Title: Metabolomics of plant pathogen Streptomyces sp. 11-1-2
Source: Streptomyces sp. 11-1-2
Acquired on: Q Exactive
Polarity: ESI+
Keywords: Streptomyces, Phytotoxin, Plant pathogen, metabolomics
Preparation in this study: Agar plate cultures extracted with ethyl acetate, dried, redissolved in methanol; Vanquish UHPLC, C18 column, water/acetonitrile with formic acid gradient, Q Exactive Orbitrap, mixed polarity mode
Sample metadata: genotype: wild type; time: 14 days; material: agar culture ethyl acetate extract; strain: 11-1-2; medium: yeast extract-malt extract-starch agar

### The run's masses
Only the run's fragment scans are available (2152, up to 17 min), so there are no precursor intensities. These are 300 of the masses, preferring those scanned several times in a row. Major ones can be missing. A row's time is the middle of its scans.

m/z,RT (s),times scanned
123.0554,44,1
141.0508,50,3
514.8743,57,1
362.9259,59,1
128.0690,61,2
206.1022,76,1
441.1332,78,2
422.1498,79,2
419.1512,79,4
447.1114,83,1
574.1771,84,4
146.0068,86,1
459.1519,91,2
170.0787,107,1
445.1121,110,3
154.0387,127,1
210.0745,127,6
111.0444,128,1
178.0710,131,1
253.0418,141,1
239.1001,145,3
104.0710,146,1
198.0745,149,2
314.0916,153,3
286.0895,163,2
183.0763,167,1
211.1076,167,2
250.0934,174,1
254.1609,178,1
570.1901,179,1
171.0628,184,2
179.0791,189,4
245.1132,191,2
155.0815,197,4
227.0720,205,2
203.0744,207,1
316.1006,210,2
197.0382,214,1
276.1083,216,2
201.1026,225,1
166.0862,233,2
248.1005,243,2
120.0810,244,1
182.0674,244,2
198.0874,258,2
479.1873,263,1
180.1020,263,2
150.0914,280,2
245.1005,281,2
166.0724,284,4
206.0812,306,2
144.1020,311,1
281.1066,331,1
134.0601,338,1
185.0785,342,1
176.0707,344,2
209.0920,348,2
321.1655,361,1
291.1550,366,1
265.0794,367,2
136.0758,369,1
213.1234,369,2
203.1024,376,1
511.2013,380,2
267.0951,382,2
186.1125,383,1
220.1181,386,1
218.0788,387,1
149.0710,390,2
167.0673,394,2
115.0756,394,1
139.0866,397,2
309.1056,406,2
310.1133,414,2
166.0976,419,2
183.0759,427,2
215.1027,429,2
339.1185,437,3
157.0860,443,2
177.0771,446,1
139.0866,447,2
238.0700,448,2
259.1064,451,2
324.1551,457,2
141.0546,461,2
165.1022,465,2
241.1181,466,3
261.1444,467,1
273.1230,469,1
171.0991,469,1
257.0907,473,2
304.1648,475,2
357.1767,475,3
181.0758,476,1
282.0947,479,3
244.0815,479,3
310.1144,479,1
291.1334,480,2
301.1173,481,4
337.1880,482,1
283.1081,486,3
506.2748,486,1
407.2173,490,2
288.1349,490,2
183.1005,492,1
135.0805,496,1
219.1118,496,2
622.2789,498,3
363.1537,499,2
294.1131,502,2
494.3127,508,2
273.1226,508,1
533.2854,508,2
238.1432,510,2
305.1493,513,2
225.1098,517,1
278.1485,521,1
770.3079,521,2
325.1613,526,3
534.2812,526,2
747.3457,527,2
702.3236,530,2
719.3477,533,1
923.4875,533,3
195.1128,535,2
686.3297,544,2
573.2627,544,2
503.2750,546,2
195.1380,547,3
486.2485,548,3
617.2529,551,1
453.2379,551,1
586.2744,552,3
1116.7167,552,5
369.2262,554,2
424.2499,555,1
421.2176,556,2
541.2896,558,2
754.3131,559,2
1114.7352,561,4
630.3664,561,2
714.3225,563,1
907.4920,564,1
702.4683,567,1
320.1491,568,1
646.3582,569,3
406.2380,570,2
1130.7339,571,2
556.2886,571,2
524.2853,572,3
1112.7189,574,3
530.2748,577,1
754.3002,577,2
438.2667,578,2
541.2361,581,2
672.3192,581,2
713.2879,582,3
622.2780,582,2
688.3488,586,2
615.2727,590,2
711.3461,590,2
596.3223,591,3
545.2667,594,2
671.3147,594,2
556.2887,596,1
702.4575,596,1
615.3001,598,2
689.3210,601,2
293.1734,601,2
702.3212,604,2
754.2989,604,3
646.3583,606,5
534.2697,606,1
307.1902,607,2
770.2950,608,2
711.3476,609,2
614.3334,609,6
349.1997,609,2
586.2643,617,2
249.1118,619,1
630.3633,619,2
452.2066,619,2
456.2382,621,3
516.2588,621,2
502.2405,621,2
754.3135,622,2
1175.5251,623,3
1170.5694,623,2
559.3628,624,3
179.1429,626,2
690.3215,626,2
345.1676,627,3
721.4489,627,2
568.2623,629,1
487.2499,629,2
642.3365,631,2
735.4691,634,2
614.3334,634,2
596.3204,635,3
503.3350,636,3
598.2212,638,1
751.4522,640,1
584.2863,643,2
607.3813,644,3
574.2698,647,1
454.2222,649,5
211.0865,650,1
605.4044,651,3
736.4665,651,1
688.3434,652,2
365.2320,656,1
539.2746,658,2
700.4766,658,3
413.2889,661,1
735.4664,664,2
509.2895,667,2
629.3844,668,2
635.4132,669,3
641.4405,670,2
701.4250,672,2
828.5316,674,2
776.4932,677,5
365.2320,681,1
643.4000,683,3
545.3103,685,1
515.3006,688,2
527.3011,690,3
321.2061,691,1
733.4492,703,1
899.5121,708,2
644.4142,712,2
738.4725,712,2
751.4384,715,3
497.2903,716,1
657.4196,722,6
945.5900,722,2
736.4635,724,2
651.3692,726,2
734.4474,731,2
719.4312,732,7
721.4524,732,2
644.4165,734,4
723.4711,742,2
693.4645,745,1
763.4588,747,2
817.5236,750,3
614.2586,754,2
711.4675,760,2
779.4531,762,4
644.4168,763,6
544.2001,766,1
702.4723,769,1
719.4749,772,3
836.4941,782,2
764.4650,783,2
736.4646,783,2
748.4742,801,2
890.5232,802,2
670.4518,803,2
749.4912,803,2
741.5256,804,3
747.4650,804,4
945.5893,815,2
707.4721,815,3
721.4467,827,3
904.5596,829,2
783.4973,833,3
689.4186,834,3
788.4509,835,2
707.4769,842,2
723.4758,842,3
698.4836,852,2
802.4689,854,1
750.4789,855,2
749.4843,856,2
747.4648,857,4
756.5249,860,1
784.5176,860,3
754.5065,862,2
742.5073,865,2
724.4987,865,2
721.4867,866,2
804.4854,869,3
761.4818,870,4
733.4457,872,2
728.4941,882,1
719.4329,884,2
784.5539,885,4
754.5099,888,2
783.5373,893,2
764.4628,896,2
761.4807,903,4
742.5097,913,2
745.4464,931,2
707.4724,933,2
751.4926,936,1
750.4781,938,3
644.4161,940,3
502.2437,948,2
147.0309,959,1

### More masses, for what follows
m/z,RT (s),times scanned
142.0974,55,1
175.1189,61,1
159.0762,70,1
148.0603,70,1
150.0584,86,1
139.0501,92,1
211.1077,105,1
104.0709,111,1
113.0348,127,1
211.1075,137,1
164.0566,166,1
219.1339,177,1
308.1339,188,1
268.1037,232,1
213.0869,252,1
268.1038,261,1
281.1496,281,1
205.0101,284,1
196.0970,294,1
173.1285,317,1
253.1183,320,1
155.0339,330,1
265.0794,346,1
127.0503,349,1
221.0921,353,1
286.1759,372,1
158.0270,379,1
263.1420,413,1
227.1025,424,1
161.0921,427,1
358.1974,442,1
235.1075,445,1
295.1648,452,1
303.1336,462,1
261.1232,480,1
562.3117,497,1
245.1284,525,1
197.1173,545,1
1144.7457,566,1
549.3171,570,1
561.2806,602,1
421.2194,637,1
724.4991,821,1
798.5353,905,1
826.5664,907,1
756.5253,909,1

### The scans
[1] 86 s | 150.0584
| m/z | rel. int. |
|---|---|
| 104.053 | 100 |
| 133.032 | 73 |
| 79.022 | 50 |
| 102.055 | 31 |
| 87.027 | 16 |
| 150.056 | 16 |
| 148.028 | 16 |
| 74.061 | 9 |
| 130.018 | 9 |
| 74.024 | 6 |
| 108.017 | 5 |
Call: Formula C5H11NO2S, ion [M+H]+. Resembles Methionine (CSCCC(N)C(=O)O) but not peak for peak; possibly an isomer. Belongs to Carboxylic acids and derivatives.
Fragment ions:
- 74.024: C2H4NO2+
- 74.061: C3H8NO+
- 87.027: C4H7S+
- 102.055: C4H8NO2+
- 104.053: C4H10NS+
- 133.032: C5H9O2S+

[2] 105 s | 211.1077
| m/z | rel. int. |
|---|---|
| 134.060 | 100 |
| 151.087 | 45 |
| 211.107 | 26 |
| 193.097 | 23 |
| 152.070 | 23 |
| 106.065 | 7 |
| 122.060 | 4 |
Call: [M+CH3CN+H]+ of C8H11NO3; best candidate, uncertain: pyridoxine, Cc1ncc(CO)c(CO)c1O. Another ion of the same compound would help confirm this. (p = 0.53).
Fragment ions:
- 106.065: C7H8N+
- 122.060: C7H8NO+
- 134.060: C8H8NO+
- 151.087: C8H11N2O+
- 152.070: C8H10NO2+
- 193.097: C10H13N2O2+
- 211.107: C10H15N2O3+ precursor

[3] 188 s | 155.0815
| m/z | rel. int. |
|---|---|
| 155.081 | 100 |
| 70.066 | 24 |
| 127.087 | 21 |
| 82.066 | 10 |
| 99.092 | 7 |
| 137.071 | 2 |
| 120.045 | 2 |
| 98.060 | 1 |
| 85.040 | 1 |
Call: [M+H]+ of C7H10N2O2: Cyclo-prolylglycine, O=C1NCC(=O)N2CCCC12, or an isomer much like it. (p = 0.91). Likely class: Carboxylic acids and derivatives.
Fragment ions:
- 70.066: C4H8N+
- 82.066: C5H8N+
- 85.040: C3H5N2O+
- 98.060: C5H8NO+
- 99.092: C5H11N2+
- 120.045: C7H6NO+
- 127.087: C6H11N2O+
- 137.071: C7H9N2O+
- 155.081: C7H11N2O2+ precursor

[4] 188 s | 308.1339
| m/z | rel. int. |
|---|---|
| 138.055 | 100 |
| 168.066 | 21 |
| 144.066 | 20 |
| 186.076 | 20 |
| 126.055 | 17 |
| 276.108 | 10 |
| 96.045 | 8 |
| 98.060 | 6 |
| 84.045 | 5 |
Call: [M+H]+ of C12H21NO8; a weak lead is COC1OC(CO)C(O)C(OC(C)C(=O)O)C1NC(C)=O or something close to it. (p = 0.52). Likely class: Organooxygen compounds.
Possible structures for C12H21NO8 [M+H]+ (probability):
- COC1OC(CO)C(O)C(OC(C)C(=O)O)C1NC(C)=O: 0.44
- other: 0.56
Fragment ions:
- 84.045: C4H6NO+
- 96.045: C5H6NO+
- 98.060: C5H8NO+
- 126.055: C6H8NO2+
- 138.055: C7H8NO2+
- 144.066: C6H10NO3+
- 168.066: C8H10NO3+
- 186.076: C8H12NO4+
- 276.108: C11H18NO7+

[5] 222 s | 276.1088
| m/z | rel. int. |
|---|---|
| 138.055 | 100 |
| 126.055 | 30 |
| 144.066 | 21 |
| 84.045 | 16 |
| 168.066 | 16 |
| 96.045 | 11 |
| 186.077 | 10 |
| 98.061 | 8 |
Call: [M+H-H2O]+ of C11H19NO8; probably N-Acetylmuramic Acid, CC(=O)NC1C(O)OC(CO)C(O)C1OC(C)C(=O)O or a near isomer. (p = 0.82). Likely class: Organooxygen compounds.
Possible structures (probability):
- N-Acetylmuramic Acid, CC(=O)NC1C(O)OC(CO)C(O)C1OC(C)C(=O)O as [M+H-H2O]+: 0.44
- CC(O)=NC1C2OCC(O2)C(O)C1OC(C)C(=O)O as [M+H]+: 0.13
- other: 0.43
Fragment ions:
- 84.045: C4H6NO+
- 96.045: C5H6NO+
- 98.061: C5H8NO+
- 126.055: C6H8NO2+
- 138.055: C7H8NO2+
- 144.066: C6H10NO3+
- 168.066: C8H10NO3+
- 186.077: C8H12NO4+

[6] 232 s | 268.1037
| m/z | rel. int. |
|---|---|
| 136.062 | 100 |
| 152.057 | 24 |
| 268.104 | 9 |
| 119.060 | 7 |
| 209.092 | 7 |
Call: [M+H]+ of C10H13N5O4; best candidate, uncertain: Adenosine, Nc1ncnc2c1ncn2C1OC(CO)C(O)C1O. (p = 0.66). Likely class: Purine nucleosides.
Possible structures for C10H13N5O4 [M+H]+ (probability):
- Adenosine, Nc1ncnc2c1ncn2C1OC(CO)C(O)C1O: 0.66
- other: 0.34
Fragment ions:
- 119.060: C7H7N2+
- 136.062: C5H6N5+
- 152.057: C5H6N5O+
- 268.104: C10H14N5O4+ precursor

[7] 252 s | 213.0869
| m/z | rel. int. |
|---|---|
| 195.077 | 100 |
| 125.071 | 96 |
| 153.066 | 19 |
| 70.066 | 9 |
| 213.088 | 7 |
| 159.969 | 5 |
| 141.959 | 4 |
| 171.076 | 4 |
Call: [M+H]+ of C9H12N2O4; a weak lead is O=C(O)CC1NC(=O)C2CCCN2C1=O or something close to it. (p = 0.57). Likely class: Carboxylic acids and derivatives.
Fragment ions:
- 70.066: C4H8N+
- 125.071: C6H9N2O+
- 153.066: C7H9N2O2+
- 171.076: C7H11N2O3+
- 195.077: C9H11N2O3+
- 213.088: C9H13N2O4+ precursor

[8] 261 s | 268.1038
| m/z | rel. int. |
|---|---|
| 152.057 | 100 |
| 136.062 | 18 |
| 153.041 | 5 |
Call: [M+H]+ of C10H13N5O4; best candidate, uncertain: 2'-Deoxyguanosine, N=c1nc(O)c2ncn(C3CC(O)C(CO)O3)c2[nH]1. (p = 0.58). Likely class: Purine nucleosides.
Possible structures for C10H13N5O4 [M+H]+ (probability):
- 2'-Deoxyguanosine, N=c1nc(O)c2ncn(C3CC(O)C(CO)O3)c2[nH]1: 0.58
- other: 0.42
Fragment ions:
- 136.062: C5H6N5+
- 152.057: C5H6N5O+
- 153.041: C5H5N4O2+

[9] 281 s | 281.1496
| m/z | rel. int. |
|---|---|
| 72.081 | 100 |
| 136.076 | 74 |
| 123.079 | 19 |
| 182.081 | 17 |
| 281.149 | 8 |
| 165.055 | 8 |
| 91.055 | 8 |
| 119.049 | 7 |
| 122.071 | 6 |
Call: [M+H]+ of C14H20N2O4; probably Val-Tyr, CC(C)C(N)C(=O)NC(Cc1ccc(O)cc1)C(=O)O or a near isomer. (p = 0.85). Likely class: Carboxylic acids and derivatives.
Fragment ions:
- 72.081: C4H10N+
- 91.055: C7H7+
- 119.049: C8H7O+
- 136.076: C8H10NO+
- 165.055: C9H9O3+
- 182.081: C9H12NO3+
- 281.149: C14H21N2O4+ precursor

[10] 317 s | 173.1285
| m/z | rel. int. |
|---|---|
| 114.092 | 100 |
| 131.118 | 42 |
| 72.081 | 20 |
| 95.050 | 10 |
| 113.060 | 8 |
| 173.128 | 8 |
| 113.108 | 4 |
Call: Neutral formula C8H16N2O2 ([M+H]+); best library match N-(4-acetamidobutyl)acetamide, SMILES CC(=O)NCCCCNC(C)=O. (Carboxylic acids and derivatives).
Fragment ions:
- 72.081: C4H10N+
- 113.108: C6H13N2+
- 114.092: C6H12NO+ (piece *CCCCNC(C)=O)
- 131.118: C6H15N2O+
- 173.128: C8H17N2O2+ precursor

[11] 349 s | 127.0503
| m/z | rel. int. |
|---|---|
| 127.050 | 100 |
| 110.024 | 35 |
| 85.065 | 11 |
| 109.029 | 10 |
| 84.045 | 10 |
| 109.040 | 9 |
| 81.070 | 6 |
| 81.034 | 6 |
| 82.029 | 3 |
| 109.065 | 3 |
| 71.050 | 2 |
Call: [M+H]+ of C5H6N2O2; a weak lead is Thymine, Cc1cnc(O)nc1O or something close to it. (p = 0.57). Likely class: Diazines.
Possible structures for C5H6N2O2 [M+H]+ (probability):
- Thymine, Cc1cnc(O)nc1O: 0.48
- other: 0.52
Fragment ions:
- 71.050: C4H7O+
- 82.029: C4H4NO+
- 84.045: C4H6NO+
- 109.040: C5H5N2O+
- 110.024: C5H4NO2+
- 127.050: C5H7N2O2+ precursor

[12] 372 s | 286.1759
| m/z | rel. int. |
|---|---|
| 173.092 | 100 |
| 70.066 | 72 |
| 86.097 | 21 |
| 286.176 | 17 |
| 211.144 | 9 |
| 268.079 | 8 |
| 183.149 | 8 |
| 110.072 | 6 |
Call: [M+H]+ of C13H23N3O4; a weak lead is Ile-Pro-Gly, CCC(C)C(N)C(=O)N1CCCC1C(=O)NCC(=O)O or something close to it. (p = 0.51). Likely class: Carboxylic acids and derivatives.
Fragment ions:
- 70.066: C4H8N+
- 86.097: C5H12N+
- 110.072: C5H8N3+
- 173.092: C7H13N2O3+
- 183.149: C10H19N2O+
- 211.144: C11H19N2O2+
- 286.176: C13H24N3O4+ precursor

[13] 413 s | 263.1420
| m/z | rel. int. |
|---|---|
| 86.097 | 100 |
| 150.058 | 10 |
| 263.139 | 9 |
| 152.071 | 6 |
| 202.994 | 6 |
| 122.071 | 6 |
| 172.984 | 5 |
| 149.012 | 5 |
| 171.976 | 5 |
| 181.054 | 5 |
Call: [M+H]+ of C11H22N2O3S; probably Leu-met, CSCCC(NC(=O)C(N)CC(C)C)C(=O)O or a near isomer. (p = 0.70). Likely class: Carboxylic acids and derivatives.
Possible structures for C11H22N2O3S [M+H]+ (probability):
- Leu-met, CSCCC(NC(=O)C(N)CC(C)C)C(=O)O: 0.23
- H-Ile-Met-OH, CCC(C)C(N)C(=O)NC(CCSC)C(=O)O: 0.07
- other: 0.70
Fragment ions:
- 86.097: C5H12N+
- 150.058: C5H12NO2S+
- 152.071: C8H10NO2+

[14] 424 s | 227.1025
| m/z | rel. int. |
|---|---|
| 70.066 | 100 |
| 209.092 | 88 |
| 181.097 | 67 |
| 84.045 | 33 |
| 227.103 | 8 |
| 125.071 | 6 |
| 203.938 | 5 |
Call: [M+H]+ of C10H14N2O4; a weak lead is Cyclo(Pro-Glu), O=C(O)CCC1NC(=O)C2CCCN2C1=O or something close to it. (p = 0.62). Likely class: Carboxylic acids and derivatives.
Fragment ions:
- 70.066: C4H8N+
- 84.045: C4H6NO+
- 125.071: C6H9N2O+
- 181.097: C9H13N2O2+
- 209.092: C10H13N2O3+
- 227.103: C10H15N2O4+ precursor

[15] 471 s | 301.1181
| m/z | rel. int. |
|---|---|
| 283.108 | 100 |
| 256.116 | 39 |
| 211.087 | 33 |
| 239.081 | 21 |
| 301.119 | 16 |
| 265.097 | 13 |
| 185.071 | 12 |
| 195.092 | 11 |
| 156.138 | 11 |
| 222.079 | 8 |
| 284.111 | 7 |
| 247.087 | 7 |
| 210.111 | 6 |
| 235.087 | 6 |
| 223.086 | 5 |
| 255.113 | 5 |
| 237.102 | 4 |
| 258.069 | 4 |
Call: [M+H]+ of C16H16N2O4; best candidate, uncertain: 3,4,5-trihydroxy-1-(9H-pyrido[3,4-b]indol-1-yl)pentan-1-one, O=C(CC(O)C(O)CO)c1nccc2c1[nH]c1ccccc12. (p = 0.60). Likely class: Harmala alkaloids.
Possible structures for C16H16N2O4 [M+H]+ (probability):
- 3,4,5-trihydroxy-1-(9H-pyrido[3,4-b]indol-1-yl)pentan-1-one, O=C(CC(O)C(O)CO)c1nccc2c1[nH]c1ccccc12: 0.60
- 3,4,5-trihydroxy-2-(9H-pyrido[3,4-b]indol-1-yl)pentanal, O=CC(c1nccc2c1[nH]c1ccccc12)C(O)C(O)CO: 0.03
- other: 0.37
Fragment ions:
- 185.071: C11H9N2O+
- 195.092: C13H11N2+
- 211.087: C13H11N2O+
- 223.086: C14H11N2O+
- 235.087: C15H11N2O+
- 237.102: C15H13N2O+
- 239.081: C14H11N2O2+
- 247.087: C16H11N2O+
- 255.113: C15H15N2O2+
- 265.097: C16H13N2O2+
- 283.108: C16H15N2O3+
- 301.119: C16H17N2O4+ precursor

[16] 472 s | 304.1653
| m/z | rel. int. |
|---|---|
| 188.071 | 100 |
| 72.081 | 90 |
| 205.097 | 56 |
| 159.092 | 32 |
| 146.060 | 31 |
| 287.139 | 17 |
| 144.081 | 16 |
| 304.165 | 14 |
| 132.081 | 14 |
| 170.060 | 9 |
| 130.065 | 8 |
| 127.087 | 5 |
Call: [M+H]+ of C16H21N3O3; probably Val-trp, CC(C)C(N)C(=O)NC(Cc1c[nH]c2ccccc12)C(=O)O or a near isomer. (p = 0.86). Likely class: Carboxylic acids and derivatives.
Fragment ions:
- 72.081: C4H10N+
- 127.087: C6H11N2O+
- 130.065: C9H8N+
- 132.081: C9H10N+
- 144.081: C10H10N+
- 146.060: C9H8NO+
- 159.092: C10H11N2+
- 170.060: C11H8NO+
- 188.071: C11H10NO2+
- 205.097: C11H13N2O2+
- 287.139: C16H19N2O3+
- 304.165: C16H22N3O3+ precursor

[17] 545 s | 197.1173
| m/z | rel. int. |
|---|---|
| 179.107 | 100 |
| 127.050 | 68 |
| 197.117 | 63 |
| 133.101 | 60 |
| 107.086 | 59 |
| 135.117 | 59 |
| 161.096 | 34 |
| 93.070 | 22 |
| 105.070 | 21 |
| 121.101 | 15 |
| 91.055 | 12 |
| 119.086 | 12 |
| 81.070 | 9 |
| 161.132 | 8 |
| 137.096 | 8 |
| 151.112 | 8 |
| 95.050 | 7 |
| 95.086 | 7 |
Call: Putatively Loliolide (C11H16O3, [M+H]+): CC1(C)CC(O)CC2(C)OC(=O)C=C12. Compound class: Organoheterocyclic compounds / Benzofurans.
Fragment ions:
- 81.070: C6H9+
- 91.055: C7H7+
- 93.070: C7H9+
- 95.050: C6H7O+
- 95.086: C7H11+
- 105.070: C8H9+
- 107.086: C8H11+
- 119.086: C9H11+
- 133.101: C10H13+
- 135.117: C10H15+
- 137.096: C9H13O+
- 151.112: C10H15O+
- 161.096: C11H13O+
- 179.107: C11H15O2+
- 197.117: C11H17O3+ precursor

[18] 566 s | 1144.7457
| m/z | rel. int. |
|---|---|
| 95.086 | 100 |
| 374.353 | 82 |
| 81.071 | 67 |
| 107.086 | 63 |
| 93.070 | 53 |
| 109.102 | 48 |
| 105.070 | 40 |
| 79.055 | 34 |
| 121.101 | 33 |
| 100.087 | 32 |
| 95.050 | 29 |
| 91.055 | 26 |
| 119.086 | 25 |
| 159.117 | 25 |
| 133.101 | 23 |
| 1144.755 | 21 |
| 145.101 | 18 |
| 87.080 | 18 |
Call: [M+H]+ of C59H105N3O18; a weak lead is CNC(=N)NCCCCCC=C(C)CC(C)C1OC(=O)C(C)C(O)C=CC(C)C(O)CC(O)C(C)C(O)CCC(C)C(O)CC2(O)OC(CC(OC(=O)CC(=O)OC)CC(O)CC(O)C(C)C(O)C(C)=CCCC1C)CC(O)C2O or something close to it. (p = 0.51).
Possible structures for C59H105N3O18 [M+H]+ (probability):
- CNC(=N)NCCCCCC=C(C)CC(C)C1OC(=O)C(C)C(O)C=CC(C)C(O)CC(O)C(C)C(O)CCC(C)C(O)CC2(O)OC(CC(OC(=O)CC(=O)OC)CC(O)CC(O)C(C)C(O)C(C)=CCCC1C)CC(O)C2O: 0.18
- Methyl guanidylfungin A, CNC(=N)NCCCCCC=C(C)CC(C)C1OC(=O)C(C)C(O)C=CC(C)C(O)CC(O)C(C)C(O)CCC(C)C(O)CC2(OC)OC(CC(OC(=O)CC(=O)O)CC(O)CC(O)C(C)C(O)C(C)=CCCC1C)CC(O)C2O: 0.06
- other: 0.76
Fragment ions:
- 79.055: C6H7+
- 81.071: C6H9+
- 87.080: C5H11O+
- 91.055: C7H7+
- 93.070: C7H9+
- 95.050: C6H7O+
- 95.086: C7H11+
- 100.087: C4H10N3+
- 105.070: C8H9+
- 107.086: C8H11+
- 109.102: C8H13+
- 119.086: C9H11+
- 121.101: C9H13+
- 133.101: C10H13+
- 145.101: C11H13+
- 159.117: C12H15+
- 374.353: C24H44N3+
- 1144.755: C59H106N3O18+ precursor

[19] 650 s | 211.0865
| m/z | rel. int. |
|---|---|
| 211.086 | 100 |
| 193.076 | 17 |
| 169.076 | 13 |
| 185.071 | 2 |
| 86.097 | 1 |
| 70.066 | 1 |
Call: Best structure, with high confidence: 1-acetyl beta carboline, CC(=O)c1nccc2c1[nH]c1ccccc12 (C13H10N2O, [M+H]+). (p = 0.92). Likely class: Harmala alkaloids.
Possible structures for C13H10N2O [M+H]+ (probability):
- 1-acetyl beta carboline, CC(=O)c1nccc2c1[nH]c1ccccc12: 0.92
- other: 0.08
Fragment ions:
- 169.076: C11H9N2+
- 185.071: C11H9N2O+
- 193.076: C13H9N2+
- 211.086: C13H11N2O+ precursor

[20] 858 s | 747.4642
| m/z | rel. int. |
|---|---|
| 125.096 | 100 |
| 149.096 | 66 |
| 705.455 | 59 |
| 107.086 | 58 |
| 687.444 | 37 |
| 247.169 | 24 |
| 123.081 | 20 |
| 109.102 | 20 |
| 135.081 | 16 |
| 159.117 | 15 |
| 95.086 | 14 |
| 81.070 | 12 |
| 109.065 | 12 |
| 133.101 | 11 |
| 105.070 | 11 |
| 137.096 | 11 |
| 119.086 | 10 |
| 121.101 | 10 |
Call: [M+Na]+ of C40H68O11; probably Nigericin, COC1CC(CC2CCC(C)C(C(C)C(=O)O)O2)OC2(OC(C)(C3CCC(C)(C4OC(C5OC(O)(CO)C(C)CC5C)CC4C)O3)CC2C)C1C or a near isomer. Another ion of the same compound would help confirm this. (p = 0.84).
Fragment ions:
- 81.070: C6H9+
- 95.086: C7H11+
- 105.070: C8H9+
- 107.086: C8H11+
- 109.065: C7H9O+
- 109.102: C8H13+
- 119.086: C9H11+
- 121.101: C9H13+
- 123.081: C8H11O+
- 125.096: C8H13O+
- 133.101: C10H13+
- 135.081: C9H11O+
- 137.096: C9H13O+
- 149.096: C10H13O+
- 159.117: C12H15+
- 247.169: C16H23O2+
- 687.444: C38H64NaO9+
- 705.455: C38H66NaO10+

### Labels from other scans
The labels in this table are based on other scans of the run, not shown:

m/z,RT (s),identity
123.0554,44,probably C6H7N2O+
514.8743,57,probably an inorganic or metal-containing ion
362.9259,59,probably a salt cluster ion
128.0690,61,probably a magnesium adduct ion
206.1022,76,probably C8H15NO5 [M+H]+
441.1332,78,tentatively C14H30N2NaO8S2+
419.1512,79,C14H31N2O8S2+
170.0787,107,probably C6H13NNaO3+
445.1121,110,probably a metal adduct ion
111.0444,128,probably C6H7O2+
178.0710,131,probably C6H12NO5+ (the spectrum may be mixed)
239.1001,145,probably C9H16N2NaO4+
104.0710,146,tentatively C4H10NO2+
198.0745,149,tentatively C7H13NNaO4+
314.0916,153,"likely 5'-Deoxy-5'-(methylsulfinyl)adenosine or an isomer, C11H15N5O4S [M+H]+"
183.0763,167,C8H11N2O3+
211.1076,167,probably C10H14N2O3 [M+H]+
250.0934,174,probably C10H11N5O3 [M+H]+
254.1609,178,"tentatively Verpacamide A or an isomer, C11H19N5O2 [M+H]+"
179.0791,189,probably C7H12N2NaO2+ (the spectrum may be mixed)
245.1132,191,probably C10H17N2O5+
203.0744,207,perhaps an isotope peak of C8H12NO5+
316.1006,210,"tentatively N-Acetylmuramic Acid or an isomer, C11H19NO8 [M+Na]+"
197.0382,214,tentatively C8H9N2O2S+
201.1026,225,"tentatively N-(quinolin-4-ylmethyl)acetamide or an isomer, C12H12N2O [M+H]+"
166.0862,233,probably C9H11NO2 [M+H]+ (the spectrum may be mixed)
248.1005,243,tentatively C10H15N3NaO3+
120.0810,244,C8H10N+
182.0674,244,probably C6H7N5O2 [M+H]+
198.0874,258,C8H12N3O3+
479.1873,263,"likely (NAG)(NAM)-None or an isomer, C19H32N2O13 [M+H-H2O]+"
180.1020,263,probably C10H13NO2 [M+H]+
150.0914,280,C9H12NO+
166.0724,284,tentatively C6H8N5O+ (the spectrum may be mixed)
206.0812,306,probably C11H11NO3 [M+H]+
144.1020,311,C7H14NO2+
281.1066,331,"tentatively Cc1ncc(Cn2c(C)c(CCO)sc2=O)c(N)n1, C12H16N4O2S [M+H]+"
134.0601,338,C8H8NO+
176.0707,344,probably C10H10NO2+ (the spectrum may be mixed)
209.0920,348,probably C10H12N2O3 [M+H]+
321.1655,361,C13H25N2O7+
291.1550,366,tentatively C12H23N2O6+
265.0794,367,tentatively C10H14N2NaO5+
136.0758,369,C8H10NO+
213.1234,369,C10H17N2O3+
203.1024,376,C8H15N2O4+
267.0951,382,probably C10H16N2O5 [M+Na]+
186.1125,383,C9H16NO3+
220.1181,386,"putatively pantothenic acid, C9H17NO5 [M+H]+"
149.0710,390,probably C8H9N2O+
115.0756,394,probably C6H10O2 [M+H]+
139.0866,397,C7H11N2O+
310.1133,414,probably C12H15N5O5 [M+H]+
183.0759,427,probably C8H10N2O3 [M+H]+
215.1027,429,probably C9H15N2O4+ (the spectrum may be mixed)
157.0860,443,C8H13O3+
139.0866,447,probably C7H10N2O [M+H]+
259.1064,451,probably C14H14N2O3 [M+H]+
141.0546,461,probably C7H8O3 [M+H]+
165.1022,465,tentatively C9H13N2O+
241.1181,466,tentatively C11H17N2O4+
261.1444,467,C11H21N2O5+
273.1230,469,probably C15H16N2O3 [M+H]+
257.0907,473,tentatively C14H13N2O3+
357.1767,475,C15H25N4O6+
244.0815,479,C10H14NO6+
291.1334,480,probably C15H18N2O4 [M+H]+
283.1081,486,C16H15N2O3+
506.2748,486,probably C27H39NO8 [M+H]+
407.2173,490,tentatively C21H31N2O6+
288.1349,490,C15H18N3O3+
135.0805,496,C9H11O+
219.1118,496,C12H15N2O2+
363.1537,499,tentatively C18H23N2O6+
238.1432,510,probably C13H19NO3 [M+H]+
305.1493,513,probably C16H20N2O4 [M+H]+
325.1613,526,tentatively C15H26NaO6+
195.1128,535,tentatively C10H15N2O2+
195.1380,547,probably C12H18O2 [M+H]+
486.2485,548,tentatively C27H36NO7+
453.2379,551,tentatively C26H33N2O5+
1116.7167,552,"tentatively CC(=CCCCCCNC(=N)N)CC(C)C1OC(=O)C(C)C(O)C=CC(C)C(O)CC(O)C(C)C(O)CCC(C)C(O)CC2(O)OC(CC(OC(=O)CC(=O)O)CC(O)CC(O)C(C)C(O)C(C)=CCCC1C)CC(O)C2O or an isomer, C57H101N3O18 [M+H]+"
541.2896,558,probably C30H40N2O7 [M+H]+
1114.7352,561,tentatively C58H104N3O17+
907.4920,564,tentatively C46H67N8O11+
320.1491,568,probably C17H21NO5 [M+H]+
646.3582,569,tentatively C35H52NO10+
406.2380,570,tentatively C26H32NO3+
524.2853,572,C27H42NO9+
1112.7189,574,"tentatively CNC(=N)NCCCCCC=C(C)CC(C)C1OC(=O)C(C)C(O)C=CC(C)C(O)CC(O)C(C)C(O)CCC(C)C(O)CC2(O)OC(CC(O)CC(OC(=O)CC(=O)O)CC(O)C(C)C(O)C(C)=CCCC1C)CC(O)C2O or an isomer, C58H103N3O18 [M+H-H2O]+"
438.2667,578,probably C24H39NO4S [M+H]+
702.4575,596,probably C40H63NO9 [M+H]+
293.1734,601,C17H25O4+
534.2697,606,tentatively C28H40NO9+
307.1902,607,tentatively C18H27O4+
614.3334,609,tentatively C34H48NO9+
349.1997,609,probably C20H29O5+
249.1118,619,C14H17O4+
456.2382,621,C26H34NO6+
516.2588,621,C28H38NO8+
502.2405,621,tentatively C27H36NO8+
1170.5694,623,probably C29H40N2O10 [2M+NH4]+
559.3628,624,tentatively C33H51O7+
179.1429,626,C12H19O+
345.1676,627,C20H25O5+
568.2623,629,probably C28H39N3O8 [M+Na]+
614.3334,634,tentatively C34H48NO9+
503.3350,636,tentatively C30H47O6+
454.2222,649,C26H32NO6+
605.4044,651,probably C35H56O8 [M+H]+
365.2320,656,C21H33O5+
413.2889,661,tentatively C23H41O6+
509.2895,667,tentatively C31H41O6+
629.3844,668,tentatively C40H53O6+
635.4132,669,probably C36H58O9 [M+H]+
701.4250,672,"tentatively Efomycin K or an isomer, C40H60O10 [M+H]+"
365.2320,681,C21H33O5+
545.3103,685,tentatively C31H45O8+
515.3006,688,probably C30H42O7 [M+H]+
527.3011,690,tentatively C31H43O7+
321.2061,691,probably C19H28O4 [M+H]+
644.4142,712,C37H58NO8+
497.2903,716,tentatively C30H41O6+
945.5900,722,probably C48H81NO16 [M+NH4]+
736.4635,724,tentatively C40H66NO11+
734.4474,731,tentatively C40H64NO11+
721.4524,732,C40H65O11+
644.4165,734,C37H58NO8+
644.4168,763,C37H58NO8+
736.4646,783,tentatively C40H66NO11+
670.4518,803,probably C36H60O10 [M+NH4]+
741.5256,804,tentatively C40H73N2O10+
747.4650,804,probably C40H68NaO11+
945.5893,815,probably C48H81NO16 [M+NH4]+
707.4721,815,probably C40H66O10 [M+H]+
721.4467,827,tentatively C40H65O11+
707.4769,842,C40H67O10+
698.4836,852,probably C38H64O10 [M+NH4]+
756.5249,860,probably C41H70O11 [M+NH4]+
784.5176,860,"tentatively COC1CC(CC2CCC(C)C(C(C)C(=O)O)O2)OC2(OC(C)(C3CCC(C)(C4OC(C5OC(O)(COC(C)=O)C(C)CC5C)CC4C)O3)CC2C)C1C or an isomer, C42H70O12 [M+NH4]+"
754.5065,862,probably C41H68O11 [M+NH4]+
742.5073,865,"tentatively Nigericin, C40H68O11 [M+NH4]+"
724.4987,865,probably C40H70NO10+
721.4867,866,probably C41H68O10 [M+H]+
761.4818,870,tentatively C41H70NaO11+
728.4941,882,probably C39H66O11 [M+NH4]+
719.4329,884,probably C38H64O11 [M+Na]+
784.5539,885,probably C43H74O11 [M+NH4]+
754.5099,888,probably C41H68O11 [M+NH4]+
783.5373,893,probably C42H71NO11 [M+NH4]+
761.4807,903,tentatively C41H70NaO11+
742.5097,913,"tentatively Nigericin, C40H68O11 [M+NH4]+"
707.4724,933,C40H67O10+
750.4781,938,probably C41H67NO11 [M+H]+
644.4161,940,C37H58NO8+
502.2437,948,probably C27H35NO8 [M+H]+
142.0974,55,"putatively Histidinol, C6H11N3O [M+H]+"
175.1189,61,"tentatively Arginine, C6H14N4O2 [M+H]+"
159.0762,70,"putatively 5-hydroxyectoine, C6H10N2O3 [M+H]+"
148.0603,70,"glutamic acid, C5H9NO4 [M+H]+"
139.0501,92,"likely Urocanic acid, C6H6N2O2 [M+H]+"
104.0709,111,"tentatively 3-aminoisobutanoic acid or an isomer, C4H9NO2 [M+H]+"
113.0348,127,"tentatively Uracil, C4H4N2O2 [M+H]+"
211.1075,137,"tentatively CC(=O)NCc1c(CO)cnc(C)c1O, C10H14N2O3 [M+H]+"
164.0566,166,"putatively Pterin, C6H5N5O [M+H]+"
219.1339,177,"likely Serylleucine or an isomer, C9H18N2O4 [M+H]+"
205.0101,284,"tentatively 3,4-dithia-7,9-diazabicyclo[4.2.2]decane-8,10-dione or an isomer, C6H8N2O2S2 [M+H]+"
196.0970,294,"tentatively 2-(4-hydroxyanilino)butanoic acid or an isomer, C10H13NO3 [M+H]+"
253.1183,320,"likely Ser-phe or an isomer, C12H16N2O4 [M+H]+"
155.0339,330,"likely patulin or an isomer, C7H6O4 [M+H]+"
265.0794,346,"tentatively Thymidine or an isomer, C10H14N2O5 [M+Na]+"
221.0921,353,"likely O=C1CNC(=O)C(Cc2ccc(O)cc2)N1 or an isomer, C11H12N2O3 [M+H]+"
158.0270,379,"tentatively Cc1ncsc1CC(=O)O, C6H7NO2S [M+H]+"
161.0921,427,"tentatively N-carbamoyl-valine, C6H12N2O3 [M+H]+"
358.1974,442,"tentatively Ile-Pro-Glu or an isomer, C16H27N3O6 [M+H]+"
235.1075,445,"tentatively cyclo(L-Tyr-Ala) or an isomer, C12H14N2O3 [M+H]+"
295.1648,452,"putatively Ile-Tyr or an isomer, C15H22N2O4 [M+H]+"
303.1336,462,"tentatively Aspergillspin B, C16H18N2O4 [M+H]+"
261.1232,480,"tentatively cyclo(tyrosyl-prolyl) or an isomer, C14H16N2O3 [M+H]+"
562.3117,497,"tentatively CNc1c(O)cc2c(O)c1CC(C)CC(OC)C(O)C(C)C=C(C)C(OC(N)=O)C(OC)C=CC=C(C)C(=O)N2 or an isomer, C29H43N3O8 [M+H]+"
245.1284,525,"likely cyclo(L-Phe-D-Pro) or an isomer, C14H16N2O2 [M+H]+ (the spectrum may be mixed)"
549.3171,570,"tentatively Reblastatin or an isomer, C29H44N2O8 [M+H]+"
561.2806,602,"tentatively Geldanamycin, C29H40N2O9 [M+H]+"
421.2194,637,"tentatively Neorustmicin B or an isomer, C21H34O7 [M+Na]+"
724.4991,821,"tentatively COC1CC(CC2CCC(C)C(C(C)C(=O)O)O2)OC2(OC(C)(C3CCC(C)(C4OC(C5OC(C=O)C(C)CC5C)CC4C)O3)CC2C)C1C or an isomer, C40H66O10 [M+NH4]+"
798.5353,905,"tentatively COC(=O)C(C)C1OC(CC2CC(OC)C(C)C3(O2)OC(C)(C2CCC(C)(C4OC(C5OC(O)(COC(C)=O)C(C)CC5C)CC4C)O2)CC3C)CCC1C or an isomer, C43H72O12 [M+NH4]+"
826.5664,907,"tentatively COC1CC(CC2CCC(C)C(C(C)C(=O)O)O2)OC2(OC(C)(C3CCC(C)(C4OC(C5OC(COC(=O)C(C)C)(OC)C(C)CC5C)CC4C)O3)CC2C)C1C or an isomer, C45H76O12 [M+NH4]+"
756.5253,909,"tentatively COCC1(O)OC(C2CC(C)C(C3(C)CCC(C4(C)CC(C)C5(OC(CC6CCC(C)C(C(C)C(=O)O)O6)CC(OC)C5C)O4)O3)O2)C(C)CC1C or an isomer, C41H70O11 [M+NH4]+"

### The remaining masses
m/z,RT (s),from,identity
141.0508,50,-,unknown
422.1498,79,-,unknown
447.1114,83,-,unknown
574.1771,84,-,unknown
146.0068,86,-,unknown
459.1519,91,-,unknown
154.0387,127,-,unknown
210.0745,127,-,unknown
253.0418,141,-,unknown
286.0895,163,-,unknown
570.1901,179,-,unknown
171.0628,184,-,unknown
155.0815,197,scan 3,"Cyclo-prolylglycine or an isomer, C7H10N2O2 [M+H]+"
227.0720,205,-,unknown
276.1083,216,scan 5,"likely N-Acetylmuramic Acid or an isomer, C11H19NO8 [M+H-H2O]+"
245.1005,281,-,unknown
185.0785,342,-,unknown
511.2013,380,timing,probably [2M+Na]+ of the molecule that gives 267.0951 (C10H16N2O5)
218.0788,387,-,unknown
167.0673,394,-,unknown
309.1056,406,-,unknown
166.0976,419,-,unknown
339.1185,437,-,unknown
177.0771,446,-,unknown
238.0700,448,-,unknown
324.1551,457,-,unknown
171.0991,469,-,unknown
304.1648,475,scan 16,"likely Val-trp or an isomer, C16H21N3O3 [M+H]+"
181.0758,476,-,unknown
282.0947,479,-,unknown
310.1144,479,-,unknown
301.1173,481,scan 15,"tentatively 3,4,5-trihydroxy-1-(9H-pyrido[3,4-b]indol-1-yl)pentan-1-one, C16H16N2O4 [M+H]+"
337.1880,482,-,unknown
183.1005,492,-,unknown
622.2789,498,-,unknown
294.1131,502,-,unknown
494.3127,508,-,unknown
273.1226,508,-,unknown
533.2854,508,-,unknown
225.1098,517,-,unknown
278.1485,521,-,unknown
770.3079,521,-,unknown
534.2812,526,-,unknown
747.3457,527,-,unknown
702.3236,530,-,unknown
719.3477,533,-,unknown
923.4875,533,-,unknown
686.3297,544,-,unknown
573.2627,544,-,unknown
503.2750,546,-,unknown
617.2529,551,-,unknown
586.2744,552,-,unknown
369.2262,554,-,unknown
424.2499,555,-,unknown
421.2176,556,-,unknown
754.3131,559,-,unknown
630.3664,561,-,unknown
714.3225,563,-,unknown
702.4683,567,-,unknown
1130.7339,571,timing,probably [M+H]+ of the molecule that gives 1112.7189 (C58H103N3O18)
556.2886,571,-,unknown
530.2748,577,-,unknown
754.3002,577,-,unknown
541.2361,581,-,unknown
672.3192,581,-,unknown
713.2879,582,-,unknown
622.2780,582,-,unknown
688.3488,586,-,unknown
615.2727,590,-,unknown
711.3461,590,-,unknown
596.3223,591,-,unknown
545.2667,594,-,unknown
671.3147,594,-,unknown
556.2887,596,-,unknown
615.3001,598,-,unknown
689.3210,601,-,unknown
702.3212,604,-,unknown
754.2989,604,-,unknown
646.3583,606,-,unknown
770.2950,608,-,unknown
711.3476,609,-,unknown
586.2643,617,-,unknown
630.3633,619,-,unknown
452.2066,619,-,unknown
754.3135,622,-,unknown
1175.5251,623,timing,probably [2M+Na]+ of the molecule that gives 1170.5694 (C29H40N2O10)
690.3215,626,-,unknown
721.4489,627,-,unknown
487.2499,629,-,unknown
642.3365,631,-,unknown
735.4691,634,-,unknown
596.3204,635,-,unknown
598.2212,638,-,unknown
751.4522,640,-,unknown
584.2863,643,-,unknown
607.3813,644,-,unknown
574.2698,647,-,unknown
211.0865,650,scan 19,"1-acetyl beta carboline, C13H10N2O [M+H]+"
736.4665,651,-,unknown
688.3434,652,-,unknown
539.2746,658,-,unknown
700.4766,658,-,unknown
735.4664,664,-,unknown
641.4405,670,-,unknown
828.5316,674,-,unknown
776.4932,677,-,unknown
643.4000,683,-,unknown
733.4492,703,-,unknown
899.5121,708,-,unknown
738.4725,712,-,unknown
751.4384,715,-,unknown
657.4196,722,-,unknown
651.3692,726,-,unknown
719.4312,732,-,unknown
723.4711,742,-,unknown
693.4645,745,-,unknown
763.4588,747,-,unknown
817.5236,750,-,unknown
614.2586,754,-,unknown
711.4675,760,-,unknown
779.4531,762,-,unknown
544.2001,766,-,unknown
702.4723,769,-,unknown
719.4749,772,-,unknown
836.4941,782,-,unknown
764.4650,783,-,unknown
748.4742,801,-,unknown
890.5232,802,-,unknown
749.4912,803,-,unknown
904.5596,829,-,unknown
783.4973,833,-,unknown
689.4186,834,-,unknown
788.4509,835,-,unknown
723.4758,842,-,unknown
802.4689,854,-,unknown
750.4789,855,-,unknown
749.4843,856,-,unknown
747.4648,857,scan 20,"likely Nigericin or an isomer, C40H68O11 [M+Na]+"
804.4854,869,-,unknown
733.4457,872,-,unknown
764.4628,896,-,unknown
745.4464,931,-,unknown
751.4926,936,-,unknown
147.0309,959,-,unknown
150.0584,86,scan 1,"tentatively Methionine or an isomer, C5H11NO2S [M+H]+"
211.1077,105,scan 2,"tentatively pyridoxine, C8H11NO3 [M+CH3CN+H]+"
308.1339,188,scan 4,"tentatively COC1OC(CO)C(O)C(OC(C)C(=O)O)C1NC(C)=O or an isomer, C12H21NO8 [M+H]+"
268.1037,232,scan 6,"tentatively Adenosine, C10H13N5O4 [M+H]+"
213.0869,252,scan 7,"tentatively O=C(O)CC1NC(=O)C2CCCN2C1=O or an isomer, C9H12N2O4 [M+H]+"
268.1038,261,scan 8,"tentatively 2'-Deoxyguanosine, C10H13N5O4 [M+H]+"
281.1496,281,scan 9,"likely Val-Tyr or an isomer, C14H20N2O4 [M+H]+"
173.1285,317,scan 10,"putatively N-(4-acetamidobutyl)acetamide, C8H16N2O2 [M+H]+"
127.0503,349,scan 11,"tentatively Thymine or an isomer, C5H6N2O2 [M+H]+"
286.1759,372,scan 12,"tentatively Ile-Pro-Gly or an isomer, C13H23N3O4 [M+H]+"
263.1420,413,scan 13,"likely Leu-met or an isomer, C11H22N2O3S [M+H]+"
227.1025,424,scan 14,"tentatively Cyclo(Pro-Glu) or an isomer, C10H14N2O4 [M+H]+"
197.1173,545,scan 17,"putatively Loliolide, C11H16O3 [M+H]+"
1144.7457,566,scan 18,"tentatively CNC(=N)NCCCCCC=C(C)CC(C)C1OC(=O)C(C)C(O)C=CC(C)C(O)CC(O)C(C)C(O)CCC(C)C(O)CC2(O)OC(CC(OC(=O)CC(=O)OC)CC(O)CC(O)C(C)C(O)C(C)=CCCC1C)CC(O)C2O or an isomer, C59H105N3O18 [M+H]+"

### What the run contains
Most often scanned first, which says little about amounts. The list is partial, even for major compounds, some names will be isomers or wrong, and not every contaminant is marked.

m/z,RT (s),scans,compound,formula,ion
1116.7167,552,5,tentatively CC(=CCCCCCNC(=N)N)CC(C)C1OC(=O)C(C)C(O)C=CC(C)C(O)CC(O)C(C)C(O)CCC(C)C(O)CC2(O)OC(CC(OC(=O)CC(=O)O)CC(O)CC(O)C(C)C(O)C(C)=CCCC1C)CC(O)C2O or an isomer,C57H101N3O18,[M+H]+
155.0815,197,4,Cyclo-prolylglycine or an isomer,C7H10N2O2,[M+H]+
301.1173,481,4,"tentatively 3,4,5-trihydroxy-1-(9H-pyrido[3,4-b]indol-1-yl)pentan-1-one",C16H16N2O4,[M+H]+
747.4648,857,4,likely Nigericin or an isomer,C40H68O11,[M+Na]+
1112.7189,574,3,tentatively CNC(=N)NCCCCCC=C(C)CC(C)C1OC(=O)C(C)C(O)C=CC(C)C(O)CC(O)C(C)C(O)CCC(C)C(O)CC2(O)OC(CC(O)CC(OC(=O)CC(=O)O)CC(O)C(C)C(O)C(C)=CCCC1C)CC(O)C2O or an isomer,C58H103N3O18,[M+H-H2O]+
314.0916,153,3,likely 5'-Deoxy-5'-(methylsulfinyl)adenosine or an isomer,C11H15N5O4S,[M+H]+
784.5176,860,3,tentatively COC1CC(CC2CCC(C)C(C(C)C(=O)O)O2)OC2(OC(C)(C3CCC(C)(C4OC(C5OC(O)(COC(C)=O)C(C)CC5C)CC4C)O3)CC2C)C1C or an isomer,C42H70O12,[M+NH4]+
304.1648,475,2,likely Val-trp or an isomer,C16H21N3O3,[M+H]+
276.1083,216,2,likely N-Acetylmuramic Acid or an isomer,C11H19NO8,[M+H-H2O]+
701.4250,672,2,tentatively Efomycin K or an isomer,C40H60O10,[M+H]+
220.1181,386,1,putatively pantothenic acid,C9H17NO5,[M+H]+
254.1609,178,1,tentatively Verpacamide A or an isomer,C11H19N5O2,[M+H]+
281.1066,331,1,tentatively Cc1ncc(Cn2c(C)c(CCO)sc2=O)c(N)n1,C12H16N4O2S,[M+H]+
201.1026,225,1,tentatively N-(quinolin-4-ylmethyl)acetamide or an isomer,C12H12N2O,[M+H]+
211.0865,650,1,1-acetyl beta carboline,C13H10N2O,[M+H]+
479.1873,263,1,likely (NAG)(NAM)-None or an isomer,C19H32N2O13,[M+H-H2O]+
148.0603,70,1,glutamic acid,C5H9NO4,[M+H]+
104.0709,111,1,tentatively 3-aminoisobutanoic acid or an isomer,C4H9NO2,[M+H]+
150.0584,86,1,tentatively Methionine or an isomer,C5H11NO2S,[M+H]+
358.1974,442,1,tentatively Ile-Pro-Glu or an isomer,C16H27N3O6,[M+H]+
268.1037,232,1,tentatively Adenosine,C10H13N5O4,[M+H]+
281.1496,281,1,likely Val-Tyr or an isomer,C14H20N2O4,[M+H]+
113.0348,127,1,tentatively Uracil,C4H4N2O2,[M+H]+
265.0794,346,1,tentatively Thymidine or an isomer,C10H14N2O5,[M+Na]+
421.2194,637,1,tentatively Neorustmicin B or an isomer,C21H34O7,[M+Na]+
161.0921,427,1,tentatively N-carbamoyl-valine,C6H12N2O3,[M+H]+
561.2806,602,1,tentatively Geldanamycin,C29H40N2O9,[M+H]+
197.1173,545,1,putatively Loliolide,C11H16O3,[M+H]+
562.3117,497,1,tentatively CNc1c(O)cc2c(O)c1CC(C)CC(OC)C(O)C(C)C=C(C)C(OC(N)=O)C(OC)C=CC=C(C)C(=O)N2 or an isomer,C29H43N3O8,[M+H]+
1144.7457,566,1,tentatively CNC(=N)NCCCCCC=C(C)CC(C)C1OC(=O)C(C)C(O)C=CC(C)C(O)CC(O)C(C)C(O)CCC(C)C(O)CC2(O)OC(CC(OC(=O)CC(=O)OC)CC(O)CC(O)C(C)C(O)C(C)=CCCC1C)CC(O)C2O or an isomer,C59H105N3O18,[M+H]+
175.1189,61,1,tentatively Arginine,C6H14N4O2,[M+H]+
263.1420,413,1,likely Leu-met or an isomer,C11H22N2O3S,[M+H]+
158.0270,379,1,tentatively Cc1ncsc1CC(=O)O,C6H7NO2S,[M+H]+
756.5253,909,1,tentatively COCC1(O)OC(C2CC(C)C(C3(C)CCC(C4(C)CC(C)C5(OC(CC6CCC(C)C(C(C)C(=O)O)O6)CC(OC)C5C)O4)O3)O2)C(C)CC1C or an isomer,C41H70O11,[M+NH4]+
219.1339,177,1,likely Serylleucine or an isomer,C9H18N2O4,[M+H]+
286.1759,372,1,tentatively Ile-Pro-Gly or an isomer,C13H23N3O4,[M+H]+
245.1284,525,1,likely cyclo(L-Phe-D-Pro) or an isomer (the spectrum may be mixed),C14H16N2O2,[M+H]+
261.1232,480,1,tentatively cyclo(tyrosyl-prolyl) or an isomer,C14H16N2O3,[M+H]+
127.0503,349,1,tentatively Thymine or an isomer,C5H6N2O2,[M+H]+
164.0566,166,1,putatively Pterin,C6H5N5O,[M+H]+
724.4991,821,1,tentatively COC1CC(CC2CCC(C)C(C(C)C(=O)O)O2)OC2(OC(C)(C3CCC(C)(C4OC(C5OC(C=O)C(C)CC5C)CC4C)O3)CC2C)C1C or an isomer,C40H66O10,[M+NH4]+
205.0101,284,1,"tentatively 3,4-dithia-7,9-diazabicyclo[4.2.2]decane-8,10-dione or an isomer",C6H8N2O2S2,[M+H]+
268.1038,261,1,tentatively 2'-Deoxyguanosine,C10H13N5O4,[M+H]+
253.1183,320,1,likely Ser-phe or an isomer,C12H16N2O4,[M+H]+
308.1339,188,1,tentatively COC1OC(CO)C(O)C(OC(C)C(=O)O)C1NC(C)=O or an isomer,C12H21NO8,[M+H]+
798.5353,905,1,tentatively COC(=O)C(C)C1OC(CC2CC(OC)C(C)C3(O2)OC(C)(C2CCC(C)(C4OC(C5OC(O)(COC(C)=O)C(C)CC5C)CC4C)O2)CC3C)CCC1C or an isomer,C43H72O12,[M+NH4]+
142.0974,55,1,putatively Histidinol,C6H11N3O,[M+H]+
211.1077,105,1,tentatively pyridoxine,C8H11NO3,[M+CH3CN+H]+
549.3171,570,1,tentatively Reblastatin or an isomer,C29H44N2O8,[M+H]+
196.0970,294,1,tentatively 2-(4-hydroxyanilino)butanoic acid or an isomer,C10H13NO3,[M+H]+
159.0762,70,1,putatively 5-hydroxyectoine,C6H10N2O3,[M+H]+
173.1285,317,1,putatively N-(4-acetamidobutyl)acetamide,C8H16N2O2,[M+H]+
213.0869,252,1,tentatively O=C(O)CC1NC(=O)C2CCCN2C1=O or an isomer,C9H12N2O4,[M+H]+
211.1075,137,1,tentatively CC(=O)NCc1c(CO)cnc(C)c1O,C10H14N2O3,[M+H]+
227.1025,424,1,tentatively Cyclo(Pro-Glu) or an isomer,C10H14N2O4,[M+H]+
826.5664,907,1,tentatively COC1CC(CC2CCC(C)C(C(C)C(=O)O)O2)OC2(OC(C)(C3CCC(C)(C4OC(C5OC(COC(=O)C(C)C)(OC)C(C)CC5C)CC4C)O3)CC2C)C1C or an isomer,C45H76O12,[M+NH4]+
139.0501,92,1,likely Urocanic acid,C6H6N2O2,[M+H]+
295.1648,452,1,putatively Ile-Tyr or an isomer,C15H22N2O4,[M+H]+
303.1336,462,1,tentatively Aspergillspin B,C16H18N2O4,[M+H]+
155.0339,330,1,likely patulin or an isomer,C7H6O4,[M+H]+
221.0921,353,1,likely O=C1CNC(=O)C(Cc2ccc(O)cc2)N1 or an isomer,C11H12N2O3,[M+H]+
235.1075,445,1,tentatively cyclo(L-Tyr-Ala) or an isomer,C12H14N2O3,[M+H]+